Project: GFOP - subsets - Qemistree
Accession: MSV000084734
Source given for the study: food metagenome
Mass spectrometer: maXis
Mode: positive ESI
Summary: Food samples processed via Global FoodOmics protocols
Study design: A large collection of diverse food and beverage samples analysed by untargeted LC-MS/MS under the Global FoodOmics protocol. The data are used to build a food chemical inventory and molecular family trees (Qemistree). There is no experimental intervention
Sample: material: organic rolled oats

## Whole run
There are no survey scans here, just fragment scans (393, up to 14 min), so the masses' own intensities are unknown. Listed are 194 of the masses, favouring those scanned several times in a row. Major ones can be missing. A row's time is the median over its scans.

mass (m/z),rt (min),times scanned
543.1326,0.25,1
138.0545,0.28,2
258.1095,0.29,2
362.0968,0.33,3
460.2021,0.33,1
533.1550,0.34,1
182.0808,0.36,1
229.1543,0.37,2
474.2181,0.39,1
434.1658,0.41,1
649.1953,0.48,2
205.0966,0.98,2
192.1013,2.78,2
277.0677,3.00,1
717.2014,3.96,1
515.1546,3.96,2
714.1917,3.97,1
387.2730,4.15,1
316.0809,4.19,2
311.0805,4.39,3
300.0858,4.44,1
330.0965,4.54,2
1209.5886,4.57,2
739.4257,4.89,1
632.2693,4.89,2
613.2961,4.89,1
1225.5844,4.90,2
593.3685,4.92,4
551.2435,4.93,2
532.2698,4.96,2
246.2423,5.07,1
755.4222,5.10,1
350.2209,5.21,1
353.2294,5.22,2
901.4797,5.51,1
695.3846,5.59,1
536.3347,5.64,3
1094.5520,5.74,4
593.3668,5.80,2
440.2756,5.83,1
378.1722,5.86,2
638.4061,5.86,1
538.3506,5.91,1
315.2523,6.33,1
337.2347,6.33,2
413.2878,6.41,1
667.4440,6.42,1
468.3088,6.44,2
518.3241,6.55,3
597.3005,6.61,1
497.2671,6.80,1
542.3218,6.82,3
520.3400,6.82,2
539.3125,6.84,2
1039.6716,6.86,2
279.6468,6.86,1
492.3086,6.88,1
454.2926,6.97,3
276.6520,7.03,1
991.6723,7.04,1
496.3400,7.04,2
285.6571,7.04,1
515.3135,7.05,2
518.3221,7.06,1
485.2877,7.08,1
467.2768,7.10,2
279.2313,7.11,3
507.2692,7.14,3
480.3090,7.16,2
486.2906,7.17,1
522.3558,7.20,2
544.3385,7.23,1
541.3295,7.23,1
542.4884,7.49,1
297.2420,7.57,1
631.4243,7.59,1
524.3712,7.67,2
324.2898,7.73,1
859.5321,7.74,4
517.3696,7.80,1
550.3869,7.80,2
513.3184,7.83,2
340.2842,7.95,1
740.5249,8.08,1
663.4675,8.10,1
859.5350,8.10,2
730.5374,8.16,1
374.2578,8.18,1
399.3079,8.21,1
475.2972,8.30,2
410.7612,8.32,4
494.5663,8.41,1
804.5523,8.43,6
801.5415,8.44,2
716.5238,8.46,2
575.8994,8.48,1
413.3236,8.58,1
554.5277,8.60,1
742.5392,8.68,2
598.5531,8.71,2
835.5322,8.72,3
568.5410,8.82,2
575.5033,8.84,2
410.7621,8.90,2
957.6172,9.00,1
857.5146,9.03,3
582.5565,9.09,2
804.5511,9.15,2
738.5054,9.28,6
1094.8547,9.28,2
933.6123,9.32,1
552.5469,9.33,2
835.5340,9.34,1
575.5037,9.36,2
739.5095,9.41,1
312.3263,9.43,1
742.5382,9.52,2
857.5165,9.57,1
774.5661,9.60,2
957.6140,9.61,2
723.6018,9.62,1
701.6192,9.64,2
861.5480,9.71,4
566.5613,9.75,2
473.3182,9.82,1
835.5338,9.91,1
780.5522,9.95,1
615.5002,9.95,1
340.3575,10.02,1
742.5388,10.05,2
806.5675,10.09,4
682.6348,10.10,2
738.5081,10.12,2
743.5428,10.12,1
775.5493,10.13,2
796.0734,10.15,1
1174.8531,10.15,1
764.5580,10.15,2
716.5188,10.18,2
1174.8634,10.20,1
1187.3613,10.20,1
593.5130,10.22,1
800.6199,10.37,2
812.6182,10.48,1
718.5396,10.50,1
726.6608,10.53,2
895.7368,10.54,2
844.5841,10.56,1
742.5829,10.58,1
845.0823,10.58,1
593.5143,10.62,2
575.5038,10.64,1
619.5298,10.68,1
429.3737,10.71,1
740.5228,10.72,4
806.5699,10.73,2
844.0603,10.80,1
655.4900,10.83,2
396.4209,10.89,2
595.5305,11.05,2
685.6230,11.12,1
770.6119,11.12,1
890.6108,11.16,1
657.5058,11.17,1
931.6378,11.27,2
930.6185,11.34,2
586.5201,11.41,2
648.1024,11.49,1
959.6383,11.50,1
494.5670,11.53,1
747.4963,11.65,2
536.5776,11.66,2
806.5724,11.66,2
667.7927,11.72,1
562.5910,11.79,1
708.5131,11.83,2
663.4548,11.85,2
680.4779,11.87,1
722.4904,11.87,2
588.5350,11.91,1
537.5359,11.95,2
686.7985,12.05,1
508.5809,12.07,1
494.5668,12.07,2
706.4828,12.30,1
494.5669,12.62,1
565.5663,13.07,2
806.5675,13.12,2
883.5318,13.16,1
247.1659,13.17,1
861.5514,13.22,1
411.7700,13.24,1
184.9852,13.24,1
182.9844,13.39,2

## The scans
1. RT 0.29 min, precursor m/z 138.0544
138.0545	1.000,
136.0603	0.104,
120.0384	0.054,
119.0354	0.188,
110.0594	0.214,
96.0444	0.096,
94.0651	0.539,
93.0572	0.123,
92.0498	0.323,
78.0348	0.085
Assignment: Tentative: Trigonelline (C7H7NO2, [M+H]+), C[n+]1cccc(C(=O)[O-])c1, or a close isomer. Belongs to Pyridines and derivatives.

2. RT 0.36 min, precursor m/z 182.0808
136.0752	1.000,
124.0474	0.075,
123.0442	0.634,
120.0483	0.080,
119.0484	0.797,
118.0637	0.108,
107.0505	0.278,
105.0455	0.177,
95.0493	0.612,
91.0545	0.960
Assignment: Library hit: Tyrosine; C9H11NO3; [M+H]+; c1(O)ccc(CC(N)C(=O)O)cc1. Isomers are not excluded. Belongs to Organic acids and derivatives > Carboxylic acids and derivatives.

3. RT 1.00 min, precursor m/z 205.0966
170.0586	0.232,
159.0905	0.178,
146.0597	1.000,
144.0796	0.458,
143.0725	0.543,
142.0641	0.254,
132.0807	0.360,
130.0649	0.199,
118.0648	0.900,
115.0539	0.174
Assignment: [M+H]+, C11H12N2O2, NC(Cc1c[nH]c2ccccc12)C(=O)O, Tryptophan [level 2]. Class: Indoles and derivatives.

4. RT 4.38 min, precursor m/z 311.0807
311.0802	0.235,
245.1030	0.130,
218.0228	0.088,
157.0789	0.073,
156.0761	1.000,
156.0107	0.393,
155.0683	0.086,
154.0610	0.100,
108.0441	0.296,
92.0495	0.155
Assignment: [M+H]+ of C12H14N4O4S, probably Sulfadimethoxine, COc1cc(NS(=O)(=O)c2ccc(N)cc2)nc(OC)n1. Likely class: Benzene and substituted derivatives.
Possible structures for C12H14N4O4S [M+H]+ (probability):
- Sulfadimethoxine, COc1cc(NS(=O)(=O)c2ccc(N)cc2)nc(OC)n1 (79%)
- sulphamoprine, COc1cc(OC)nc(NS(=O)(=O)c2ccc(N)cc2)n1 (9%)
- Sulfadoxine, COc1ncnc(NS(=O)(=O)c2ccc(N)cc2)c1OC (5%)
- none of these (7%)

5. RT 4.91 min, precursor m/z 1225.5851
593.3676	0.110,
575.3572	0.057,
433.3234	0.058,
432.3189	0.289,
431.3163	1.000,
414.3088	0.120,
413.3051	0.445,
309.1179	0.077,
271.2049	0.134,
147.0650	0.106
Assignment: [M+H]+ of C57H92O28; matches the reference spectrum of CC1OC(OC2C(CO)OC(OC3CCC4(C)C(=CCC5C4CCC4(C)C5CC5OC6(CCC(C)(COC7OC(CO)C(O)C(O)C7O)O6)C(C)C54)C3)C(OC3OC(CO)C(O)C(OC4OC(CO)C(O)C(O)C4O)C3O)C2O)C(O)C(O)C1O. Regioisomers cannot be ruled out by MS2. Belongs to Lipids and lipid-like molecules / Steroids and steroid derivatives.

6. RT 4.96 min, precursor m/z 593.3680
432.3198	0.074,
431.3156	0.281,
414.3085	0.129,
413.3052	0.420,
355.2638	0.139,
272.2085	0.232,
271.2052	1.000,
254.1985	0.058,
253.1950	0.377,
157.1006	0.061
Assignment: Precursor loses C6H10O5 to 431.3156, C6H12O6 to 413.3052. Tentatively CC1C2C(CC3C4CC=C5CC(O)CCC5(C)C4CCC32C)OC12CCC(C)(COC1OC(CO)C(O)C(O)C1O)O2 or a related isomer (C33H52O9, [M+H]+). Likely class: Steroids and steroid derivatives.

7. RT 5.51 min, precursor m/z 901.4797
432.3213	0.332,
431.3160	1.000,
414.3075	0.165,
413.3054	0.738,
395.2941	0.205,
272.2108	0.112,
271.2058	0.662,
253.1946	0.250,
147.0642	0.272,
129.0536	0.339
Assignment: Tentatively CC1OC(OC2C(OC3CCC4(C)C(=CCC5C4CCC4(C)C5CC5OC6(CCC(CO)CO6)C(C)C54)C3)OC(CO)C(O)C2OC2OC(CO)C(O)C(O)C2O)C(O)C(O)C1O or a related isomer (C45H72O18, [M+H]+). Likely class: Steroids and steroid derivatives.

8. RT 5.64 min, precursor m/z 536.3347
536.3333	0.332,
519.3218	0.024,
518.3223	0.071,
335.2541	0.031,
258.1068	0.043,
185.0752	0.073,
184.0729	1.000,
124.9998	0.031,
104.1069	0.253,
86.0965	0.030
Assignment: A weak lead: LPC 18:2;O, C26H50NO8P, [M+H]+.

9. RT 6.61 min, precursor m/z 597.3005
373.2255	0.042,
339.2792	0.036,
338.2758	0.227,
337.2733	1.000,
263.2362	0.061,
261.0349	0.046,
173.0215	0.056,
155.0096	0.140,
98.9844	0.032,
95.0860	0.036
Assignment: A weak lead: LPI 18:2, C27H49O12P, [M+H]+.

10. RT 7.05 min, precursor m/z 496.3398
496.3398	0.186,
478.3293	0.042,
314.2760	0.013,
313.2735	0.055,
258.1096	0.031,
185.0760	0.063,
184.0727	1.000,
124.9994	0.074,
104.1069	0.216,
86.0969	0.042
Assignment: Lipid: LPC 16:0 (C24H50NO7P, [M+H]+). Branching and the place of the chain on the backbone are not determined.

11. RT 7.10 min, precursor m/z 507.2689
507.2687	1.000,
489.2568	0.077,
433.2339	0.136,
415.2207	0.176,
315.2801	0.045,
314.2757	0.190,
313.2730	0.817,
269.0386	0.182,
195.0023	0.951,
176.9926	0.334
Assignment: [M+Na]+ of LPG 16:0, C22H45O9P.

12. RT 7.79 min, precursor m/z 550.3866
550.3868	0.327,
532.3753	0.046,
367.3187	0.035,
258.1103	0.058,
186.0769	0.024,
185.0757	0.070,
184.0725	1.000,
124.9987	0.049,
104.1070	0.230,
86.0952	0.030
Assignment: [M+H]+ of LPC 20:1, C28H56NO7P (rule-based lipid annotation). Double-bond position and branching are not determined.

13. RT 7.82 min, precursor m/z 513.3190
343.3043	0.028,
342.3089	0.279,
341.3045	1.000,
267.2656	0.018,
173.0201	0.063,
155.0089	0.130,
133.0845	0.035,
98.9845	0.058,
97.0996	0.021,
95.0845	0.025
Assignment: Probably LPG 18:0, C24H49O9P, as [M+H]+.

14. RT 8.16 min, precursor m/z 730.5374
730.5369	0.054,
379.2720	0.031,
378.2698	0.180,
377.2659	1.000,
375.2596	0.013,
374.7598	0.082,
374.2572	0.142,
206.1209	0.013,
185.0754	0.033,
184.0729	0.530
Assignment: Lipid: PC 32:2 (C40H76NO8P, [M+H]+).

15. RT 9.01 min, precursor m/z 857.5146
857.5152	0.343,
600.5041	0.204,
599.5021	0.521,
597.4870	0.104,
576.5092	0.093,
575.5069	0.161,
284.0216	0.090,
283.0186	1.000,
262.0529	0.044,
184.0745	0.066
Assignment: [M+Na]+ of PI 34:2, C43H79O13P.

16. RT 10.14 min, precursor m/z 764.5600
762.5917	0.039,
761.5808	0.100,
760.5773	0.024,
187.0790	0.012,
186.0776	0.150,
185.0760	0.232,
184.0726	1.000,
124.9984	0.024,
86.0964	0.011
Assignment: Level 3: PC O-36:6 | C44H78NO7P | [M+H]+. Sum composition; the individual chains are not resolved.

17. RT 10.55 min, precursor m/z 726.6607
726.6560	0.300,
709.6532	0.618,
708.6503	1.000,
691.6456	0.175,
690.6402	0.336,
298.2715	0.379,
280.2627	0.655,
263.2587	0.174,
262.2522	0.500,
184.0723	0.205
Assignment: Precursor loses H2O to 708.6503, 2 H2O to 690.6402. A weak lead: Cer 44:1;O5, C44H87NO6, [M+H]+.

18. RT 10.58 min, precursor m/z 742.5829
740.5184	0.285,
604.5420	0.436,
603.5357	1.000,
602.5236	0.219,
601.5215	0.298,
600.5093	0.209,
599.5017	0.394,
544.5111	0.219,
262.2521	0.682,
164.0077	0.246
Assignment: [M+H]+ of HexCer 36:2;O3, C42H79NO9. A better scan would help confirm this.

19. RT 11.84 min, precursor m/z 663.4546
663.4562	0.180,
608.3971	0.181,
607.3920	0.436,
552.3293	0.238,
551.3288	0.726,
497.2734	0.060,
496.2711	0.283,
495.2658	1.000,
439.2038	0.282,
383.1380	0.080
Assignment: Level 2: Tris(2,4-di-tert-butylphenyl)phosphate | C42H63O4P | [M+H]+ | CC(C)(C)c1cc(C(C)(C)C)ccc1OP(=O)(Oc1ccc(C(C)(C)C)cc1C(C)(C)C)Oc1ccc(C(C)(C)C)cc1C(C)(C)C Stereochemistry is not determined. (Organic phosphoric acids and derivatives)

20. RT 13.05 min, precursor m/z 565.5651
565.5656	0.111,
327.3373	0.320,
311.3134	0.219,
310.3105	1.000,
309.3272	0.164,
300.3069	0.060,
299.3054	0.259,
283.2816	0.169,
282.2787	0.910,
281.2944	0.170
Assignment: Tentatively N-[2-(hexadecanoylamino)ethyl]octadecanamide, CCCCCCCCCCCCCCCCCC(=O)NCCNC(=O)CCCCCCCCCCCCCCC or a related isomer (C36H72N2O2, [M+H]+). Likely class: Fatty Acyls.

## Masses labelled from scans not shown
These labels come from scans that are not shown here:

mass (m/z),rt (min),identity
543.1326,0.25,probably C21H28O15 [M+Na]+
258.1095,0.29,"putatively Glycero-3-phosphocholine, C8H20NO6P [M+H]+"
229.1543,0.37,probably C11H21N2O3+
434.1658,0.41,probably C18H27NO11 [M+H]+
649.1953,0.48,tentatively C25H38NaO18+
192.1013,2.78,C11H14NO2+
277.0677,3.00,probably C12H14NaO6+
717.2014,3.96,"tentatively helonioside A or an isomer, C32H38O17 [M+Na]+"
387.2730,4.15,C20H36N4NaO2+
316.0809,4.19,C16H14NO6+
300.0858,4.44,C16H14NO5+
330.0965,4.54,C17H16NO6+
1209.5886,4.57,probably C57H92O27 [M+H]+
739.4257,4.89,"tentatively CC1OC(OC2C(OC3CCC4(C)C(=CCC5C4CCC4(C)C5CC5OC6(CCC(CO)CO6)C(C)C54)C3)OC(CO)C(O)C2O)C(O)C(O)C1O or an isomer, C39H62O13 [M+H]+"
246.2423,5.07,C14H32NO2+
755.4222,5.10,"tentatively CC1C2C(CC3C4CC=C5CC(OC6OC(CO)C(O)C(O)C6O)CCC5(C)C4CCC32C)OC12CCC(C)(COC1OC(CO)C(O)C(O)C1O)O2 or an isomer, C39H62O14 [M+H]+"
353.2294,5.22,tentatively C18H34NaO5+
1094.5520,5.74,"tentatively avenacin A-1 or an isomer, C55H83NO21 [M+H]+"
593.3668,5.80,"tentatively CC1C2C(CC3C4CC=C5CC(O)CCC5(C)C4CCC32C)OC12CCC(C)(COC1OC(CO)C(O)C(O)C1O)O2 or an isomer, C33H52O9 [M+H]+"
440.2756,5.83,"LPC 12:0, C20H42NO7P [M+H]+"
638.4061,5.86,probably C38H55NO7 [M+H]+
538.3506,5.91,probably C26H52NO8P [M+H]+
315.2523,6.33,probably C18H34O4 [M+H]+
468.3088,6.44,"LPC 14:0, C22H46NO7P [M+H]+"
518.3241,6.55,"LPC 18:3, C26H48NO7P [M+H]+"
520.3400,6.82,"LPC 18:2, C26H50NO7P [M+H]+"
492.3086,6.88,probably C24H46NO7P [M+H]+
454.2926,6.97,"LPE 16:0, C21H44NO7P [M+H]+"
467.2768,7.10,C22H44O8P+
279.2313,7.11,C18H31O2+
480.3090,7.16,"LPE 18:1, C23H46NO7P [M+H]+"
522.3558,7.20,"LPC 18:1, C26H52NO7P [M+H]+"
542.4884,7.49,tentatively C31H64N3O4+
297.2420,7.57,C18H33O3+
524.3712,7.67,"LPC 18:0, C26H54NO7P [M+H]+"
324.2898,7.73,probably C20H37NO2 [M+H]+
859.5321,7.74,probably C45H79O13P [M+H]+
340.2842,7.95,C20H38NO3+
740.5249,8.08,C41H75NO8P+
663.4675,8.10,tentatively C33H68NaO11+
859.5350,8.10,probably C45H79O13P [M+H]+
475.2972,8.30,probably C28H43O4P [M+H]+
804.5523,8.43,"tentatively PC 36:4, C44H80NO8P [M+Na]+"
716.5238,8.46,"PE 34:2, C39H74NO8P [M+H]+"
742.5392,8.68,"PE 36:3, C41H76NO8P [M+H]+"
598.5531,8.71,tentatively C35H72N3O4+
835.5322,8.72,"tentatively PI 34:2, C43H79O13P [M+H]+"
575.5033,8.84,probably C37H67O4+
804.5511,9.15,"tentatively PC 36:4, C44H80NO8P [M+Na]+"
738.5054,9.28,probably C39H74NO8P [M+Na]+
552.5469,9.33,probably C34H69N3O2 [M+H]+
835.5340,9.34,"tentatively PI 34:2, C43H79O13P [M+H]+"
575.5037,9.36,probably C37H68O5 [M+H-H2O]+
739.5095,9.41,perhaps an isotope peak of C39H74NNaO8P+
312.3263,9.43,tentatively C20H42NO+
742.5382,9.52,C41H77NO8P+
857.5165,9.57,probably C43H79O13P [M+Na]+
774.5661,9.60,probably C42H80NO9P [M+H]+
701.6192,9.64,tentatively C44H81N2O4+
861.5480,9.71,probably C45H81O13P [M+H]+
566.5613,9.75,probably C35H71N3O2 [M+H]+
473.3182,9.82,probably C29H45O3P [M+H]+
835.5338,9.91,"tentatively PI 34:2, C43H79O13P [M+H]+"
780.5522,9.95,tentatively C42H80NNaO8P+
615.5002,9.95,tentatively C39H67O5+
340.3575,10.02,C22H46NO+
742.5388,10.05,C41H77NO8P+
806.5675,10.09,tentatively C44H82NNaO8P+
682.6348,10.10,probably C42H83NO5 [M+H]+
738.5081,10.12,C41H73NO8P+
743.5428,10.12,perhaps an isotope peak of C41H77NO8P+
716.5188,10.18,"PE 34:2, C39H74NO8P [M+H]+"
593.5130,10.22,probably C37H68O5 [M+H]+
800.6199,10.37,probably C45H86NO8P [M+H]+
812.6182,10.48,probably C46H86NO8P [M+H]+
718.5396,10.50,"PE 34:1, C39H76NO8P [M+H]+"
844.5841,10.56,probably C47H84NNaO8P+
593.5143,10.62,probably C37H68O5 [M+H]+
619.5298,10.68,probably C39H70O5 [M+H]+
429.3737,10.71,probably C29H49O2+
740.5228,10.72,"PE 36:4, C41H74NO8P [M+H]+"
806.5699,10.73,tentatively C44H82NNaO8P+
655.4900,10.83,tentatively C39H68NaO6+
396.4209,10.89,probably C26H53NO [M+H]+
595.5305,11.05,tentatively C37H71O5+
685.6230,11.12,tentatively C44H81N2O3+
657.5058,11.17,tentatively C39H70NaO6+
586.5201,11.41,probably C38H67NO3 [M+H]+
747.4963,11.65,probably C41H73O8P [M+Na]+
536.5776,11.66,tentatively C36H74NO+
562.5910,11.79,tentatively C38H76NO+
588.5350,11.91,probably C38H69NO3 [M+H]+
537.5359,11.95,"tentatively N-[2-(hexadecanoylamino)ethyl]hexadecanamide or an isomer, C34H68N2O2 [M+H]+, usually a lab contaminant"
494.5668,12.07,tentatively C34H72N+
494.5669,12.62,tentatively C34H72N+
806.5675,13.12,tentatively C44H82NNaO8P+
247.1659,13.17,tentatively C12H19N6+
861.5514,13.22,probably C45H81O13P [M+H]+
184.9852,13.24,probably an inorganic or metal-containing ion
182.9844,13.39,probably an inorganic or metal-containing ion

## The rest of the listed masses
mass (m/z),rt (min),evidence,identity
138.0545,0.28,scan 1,"tentatively Trigonelline or an isomer, C7H7NO2 [M+H]+"
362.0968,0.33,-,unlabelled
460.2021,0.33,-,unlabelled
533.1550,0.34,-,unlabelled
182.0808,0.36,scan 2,"putatively Tyrosine, C9H11NO3 [M+H]+"
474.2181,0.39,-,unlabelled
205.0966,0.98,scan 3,"putatively Tryptophan, C11H12N2O2 [M+H]+"
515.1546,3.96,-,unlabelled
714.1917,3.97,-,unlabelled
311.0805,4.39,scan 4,"likely Sulfadimethoxine, C12H14N4O4S [M+H]+, often an added standard"
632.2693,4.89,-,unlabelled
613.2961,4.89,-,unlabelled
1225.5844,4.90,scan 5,"putatively CC1OC(OC2C(CO)OC(OC3CCC4(C)C(=CCC5C4CCC4(C)C5CC5OC6(CCC(C)(COC7OC(CO)C(O)C(O)C7O)O6)C(C)C54)C3)C(OC3OC(CO)C(O)C(OC4OC(CO)C(O)C(O)C4O)C3O)C2O)C(O)C(O)C1O or an isomer, C57H92O28 [M+H]+"
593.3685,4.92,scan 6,"tentatively CC1C2C(CC3C4CC=C5CC(O)CCC5(C)C4CCC32C)OC12CCC(C)(COC1OC(CO)C(O)C(O)C1O)O2 or an isomer, C33H52O9 [M+H]+"
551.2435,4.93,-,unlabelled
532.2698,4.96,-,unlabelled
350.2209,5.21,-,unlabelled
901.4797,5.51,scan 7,"tentatively CC1OC(OC2C(OC3CCC4(C)C(=CCC5C4CCC4(C)C5CC5OC6(CCC(CO)CO6)C(C)C54)C3)OC(CO)C(O)C2OC2OC(CO)C(O)C(O)C2O)C(O)C(O)C1O or an isomer, C45H72O18 [M+H]+"
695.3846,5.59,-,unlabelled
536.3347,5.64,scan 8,"tentatively LPC 18:2;O, C26H50NO8P [M+H]+"
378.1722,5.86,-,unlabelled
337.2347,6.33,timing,probably [M+Na]+ of the molecule that gives 315.2523 (C18H34O4)
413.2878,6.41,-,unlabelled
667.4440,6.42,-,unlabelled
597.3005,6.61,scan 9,"tentatively LPI 18:2, C27H49O12P [M+H]+"
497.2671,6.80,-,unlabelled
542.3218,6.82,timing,probably [M+Na]+ of the molecule that gives 520.3400 (LPC 18:2)
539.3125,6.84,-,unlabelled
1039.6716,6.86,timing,probably [2M+H]+ of the molecule that gives 520.3400 (LPC 18:2)
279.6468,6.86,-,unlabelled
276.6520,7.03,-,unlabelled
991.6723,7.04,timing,probably [2M+H]+ of the molecule that gives 496.3400 (LPC 16:0)
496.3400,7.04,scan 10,"LPC 16:0, C24H50NO7P [M+H]+"
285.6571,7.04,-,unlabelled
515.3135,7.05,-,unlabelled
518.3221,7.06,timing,probably [M+Na]+ of the molecule that gives 496.3400 (LPC 16:0)
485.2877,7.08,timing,probably [M+H]+ of the molecule that gives 507.2692 (LPG 16:0)
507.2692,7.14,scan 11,"LPG 16:0, C22H45O9P [M+Na]+"
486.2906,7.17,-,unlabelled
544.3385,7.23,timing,probably [M+Na]+ of the molecule that gives 522.3558 (LPC 18:1)
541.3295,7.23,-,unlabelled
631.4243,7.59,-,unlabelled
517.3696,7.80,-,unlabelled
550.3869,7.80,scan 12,"LPC 20:1, C28H56NO7P [M+H]+"
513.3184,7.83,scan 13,"likely LPG 18:0, C24H49O9P [M+H]+"
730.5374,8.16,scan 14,"PC 32:2, C40H76NO8P [M+H]+"
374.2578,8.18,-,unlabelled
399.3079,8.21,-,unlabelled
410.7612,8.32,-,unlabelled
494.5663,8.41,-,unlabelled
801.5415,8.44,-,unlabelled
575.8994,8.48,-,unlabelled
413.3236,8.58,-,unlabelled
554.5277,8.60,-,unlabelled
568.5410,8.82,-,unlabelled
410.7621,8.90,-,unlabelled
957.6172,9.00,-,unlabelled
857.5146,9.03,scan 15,"PI 34:2, C43H79O13P [M+Na]+"
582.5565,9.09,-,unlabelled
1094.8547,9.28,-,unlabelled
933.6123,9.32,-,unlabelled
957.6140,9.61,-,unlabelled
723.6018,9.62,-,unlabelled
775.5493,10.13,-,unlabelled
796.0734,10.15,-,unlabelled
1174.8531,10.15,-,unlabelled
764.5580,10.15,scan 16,"PC O-36:6, C44H78NO7P [M+H]+"
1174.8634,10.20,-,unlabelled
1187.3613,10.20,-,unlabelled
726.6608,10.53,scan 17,"tentatively Cer 44:1;O5, C44H87NO6 [M+H]+"
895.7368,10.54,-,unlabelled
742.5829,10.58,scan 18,"likely HexCer 36:2;O3, C42H79NO9 [M+H]+"
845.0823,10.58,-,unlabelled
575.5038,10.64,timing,probably [M+H-H2O]+ of the molecule that gives 593.5143 (C37H68O5)
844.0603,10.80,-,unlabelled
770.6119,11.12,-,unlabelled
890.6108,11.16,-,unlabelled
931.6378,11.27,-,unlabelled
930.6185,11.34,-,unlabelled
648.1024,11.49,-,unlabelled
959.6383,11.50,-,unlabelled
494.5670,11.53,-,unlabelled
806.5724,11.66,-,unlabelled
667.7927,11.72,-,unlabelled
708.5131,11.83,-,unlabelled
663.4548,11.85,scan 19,"putatively Tris(2,4-di-tert-butylphenyl)phosphate, C42H63O4P [M+H]+, usually a lab contaminant"
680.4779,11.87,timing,"probably [M+NH4]+ of the molecule that gives 663.4548 (putatively Tris(2,4-di-tert-butylphenyl)phosphate), usually a lab contaminant"
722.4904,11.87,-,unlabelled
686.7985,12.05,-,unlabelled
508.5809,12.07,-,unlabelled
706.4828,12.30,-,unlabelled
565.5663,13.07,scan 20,"tentatively N-[2-(hexadecanoylamino)ethyl]octadecanamide or an isomer, C36H72N2O2 [M+H]+, usually a lab contaminant"
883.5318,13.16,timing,probably [M+Na]+ of the molecule that gives 861.5514 (C45H81O13P)
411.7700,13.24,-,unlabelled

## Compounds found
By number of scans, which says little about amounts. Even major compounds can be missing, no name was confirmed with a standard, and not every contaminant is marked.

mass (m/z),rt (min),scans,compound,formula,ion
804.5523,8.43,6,tentatively PC 36:4,C44H80NO8P,[M+Na]+
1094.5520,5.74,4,tentatively avenacin A-1 or an isomer,C55H83NO21,[M+H]+
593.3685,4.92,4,tentatively CC1C2C(CC3C4CC=C5CC(O)CCC5(C)C4CCC32C)OC12CCC(C)(COC1OC(CO)C(O)C(O)C1O)O2 or an isomer,C33H52O9,[M+H]+
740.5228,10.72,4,PE 36:4,C41H74NO8P,[M+H]+
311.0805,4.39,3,"likely Sulfadimethoxine, often an added standard",C12H14N4O4S,[M+H]+
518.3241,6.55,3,LPC 18:3,C26H48NO7P,[M+H]+
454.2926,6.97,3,LPE 16:0,C21H44NO7P,[M+H]+
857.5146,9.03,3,PI 34:2,C43H79O13P,[M+Na]+
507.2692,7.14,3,LPG 16:0,C22H45O9P,[M+Na]+
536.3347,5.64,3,tentatively LPC 18:2;O,C26H50NO8P,[M+H]+
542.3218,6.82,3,LPC 18:2,C26H50NO7P,probably [M+Na]+
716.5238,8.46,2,PE 34:2,C39H74NO8P,[M+H]+
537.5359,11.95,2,"tentatively N-[2-(hexadecanoylamino)ethyl]hexadecanamide or an isomer, usually a lab contaminant",C34H68N2O2,[M+H]+
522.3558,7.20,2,LPC 18:1,C26H52NO7P,[M+H]+
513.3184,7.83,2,likely LPG 18:0,C24H49O9P,[M+H]+
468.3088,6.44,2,LPC 14:0,C22H46NO7P,[M+H]+
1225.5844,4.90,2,putatively CC1OC(OC2C(CO)OC(OC3CCC4(C)C(=CCC5C4CCC4(C)C5CC5OC6(CCC(C)(COC7OC(CO)C(O)C(O)C7O)O6)C(C)C54)C3)C(OC3OC(CO)C(O)C(OC4OC(CO)C(O)C(O)C4O)C3O)C2O)C(O)C(O)C1O or an isomer,C57H92O28,[M+H]+
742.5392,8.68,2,PE 36:3,C41H76NO8P,[M+H]+
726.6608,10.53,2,tentatively Cer 44:1;O5,C44H87NO6,[M+H]+
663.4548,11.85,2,"putatively Tris(2,4-di-tert-butylphenyl)phosphate, usually a lab contaminant",C42H63O4P,[M+H]+
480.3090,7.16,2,LPE 18:1,C23H46NO7P,[M+H]+
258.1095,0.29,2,putatively Glycero-3-phosphocholine,C8H20NO6P,[M+H]+
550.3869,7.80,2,LPC 20:1,C28H56NO7P,[M+H]+
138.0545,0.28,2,tentatively Trigonelline or an isomer,C7H7NO2,[M+H]+
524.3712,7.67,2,LPC 18:0,C26H54NO7P,[M+H]+
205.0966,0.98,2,putatively Tryptophan,C11H12N2O2,[M+H]+
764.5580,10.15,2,PC O-36:6,C44H78NO7P,[M+H]+
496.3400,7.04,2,LPC 16:0,C24H50NO7P,[M+H]+
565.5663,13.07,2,"tentatively N-[2-(hexadecanoylamino)ethyl]octadecanamide or an isomer, usually a lab contaminant",C36H72N2O2,[M+H]+
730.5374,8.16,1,PC 32:2,C40H76NO8P,[M+H]+
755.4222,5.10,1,tentatively CC1C2C(CC3C4CC=C5CC(OC6OC(CO)C(O)C(O)C6O)CCC5(C)C4CCC32C)OC12CCC(C)(COC1OC(CO)C(O)C(O)C1O)O2 or an isomer,C39H62O14,[M+H]+
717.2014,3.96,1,tentatively helonioside A or an isomer,C32H38O17,[M+Na]+
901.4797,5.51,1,tentatively CC1OC(OC2C(OC3CCC4(C)C(=CCC5C4CCC4(C)C5CC5OC6(CCC(CO)CO6)C(C)C54)C3)OC(CO)C(O)C2OC2OC(CO)C(O)C(O)C2O)C(O)C(O)C1O or an isomer,C45H72O18,[M+H]+
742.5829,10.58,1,likely HexCer 36:2;O3,C42H79NO9,[M+H]+
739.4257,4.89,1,tentatively CC1OC(OC2C(OC3CCC4(C)C(=CCC5C4CCC4(C)C5CC5OC6(CCC(CO)CO6)C(C)C54)C3)OC(CO)C(O)C2O)C(O)C(O)C1O or an isomer,C39H62O13,[M+H]+
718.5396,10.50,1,PE 34:1,C39H76NO8P,[M+H]+
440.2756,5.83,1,LPC 12:0,C20H42NO7P,[M+H]+
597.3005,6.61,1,tentatively LPI 18:2,C27H49O12P,[M+H]+
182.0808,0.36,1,putatively Tyrosine,C9H11NO3,[M+H]+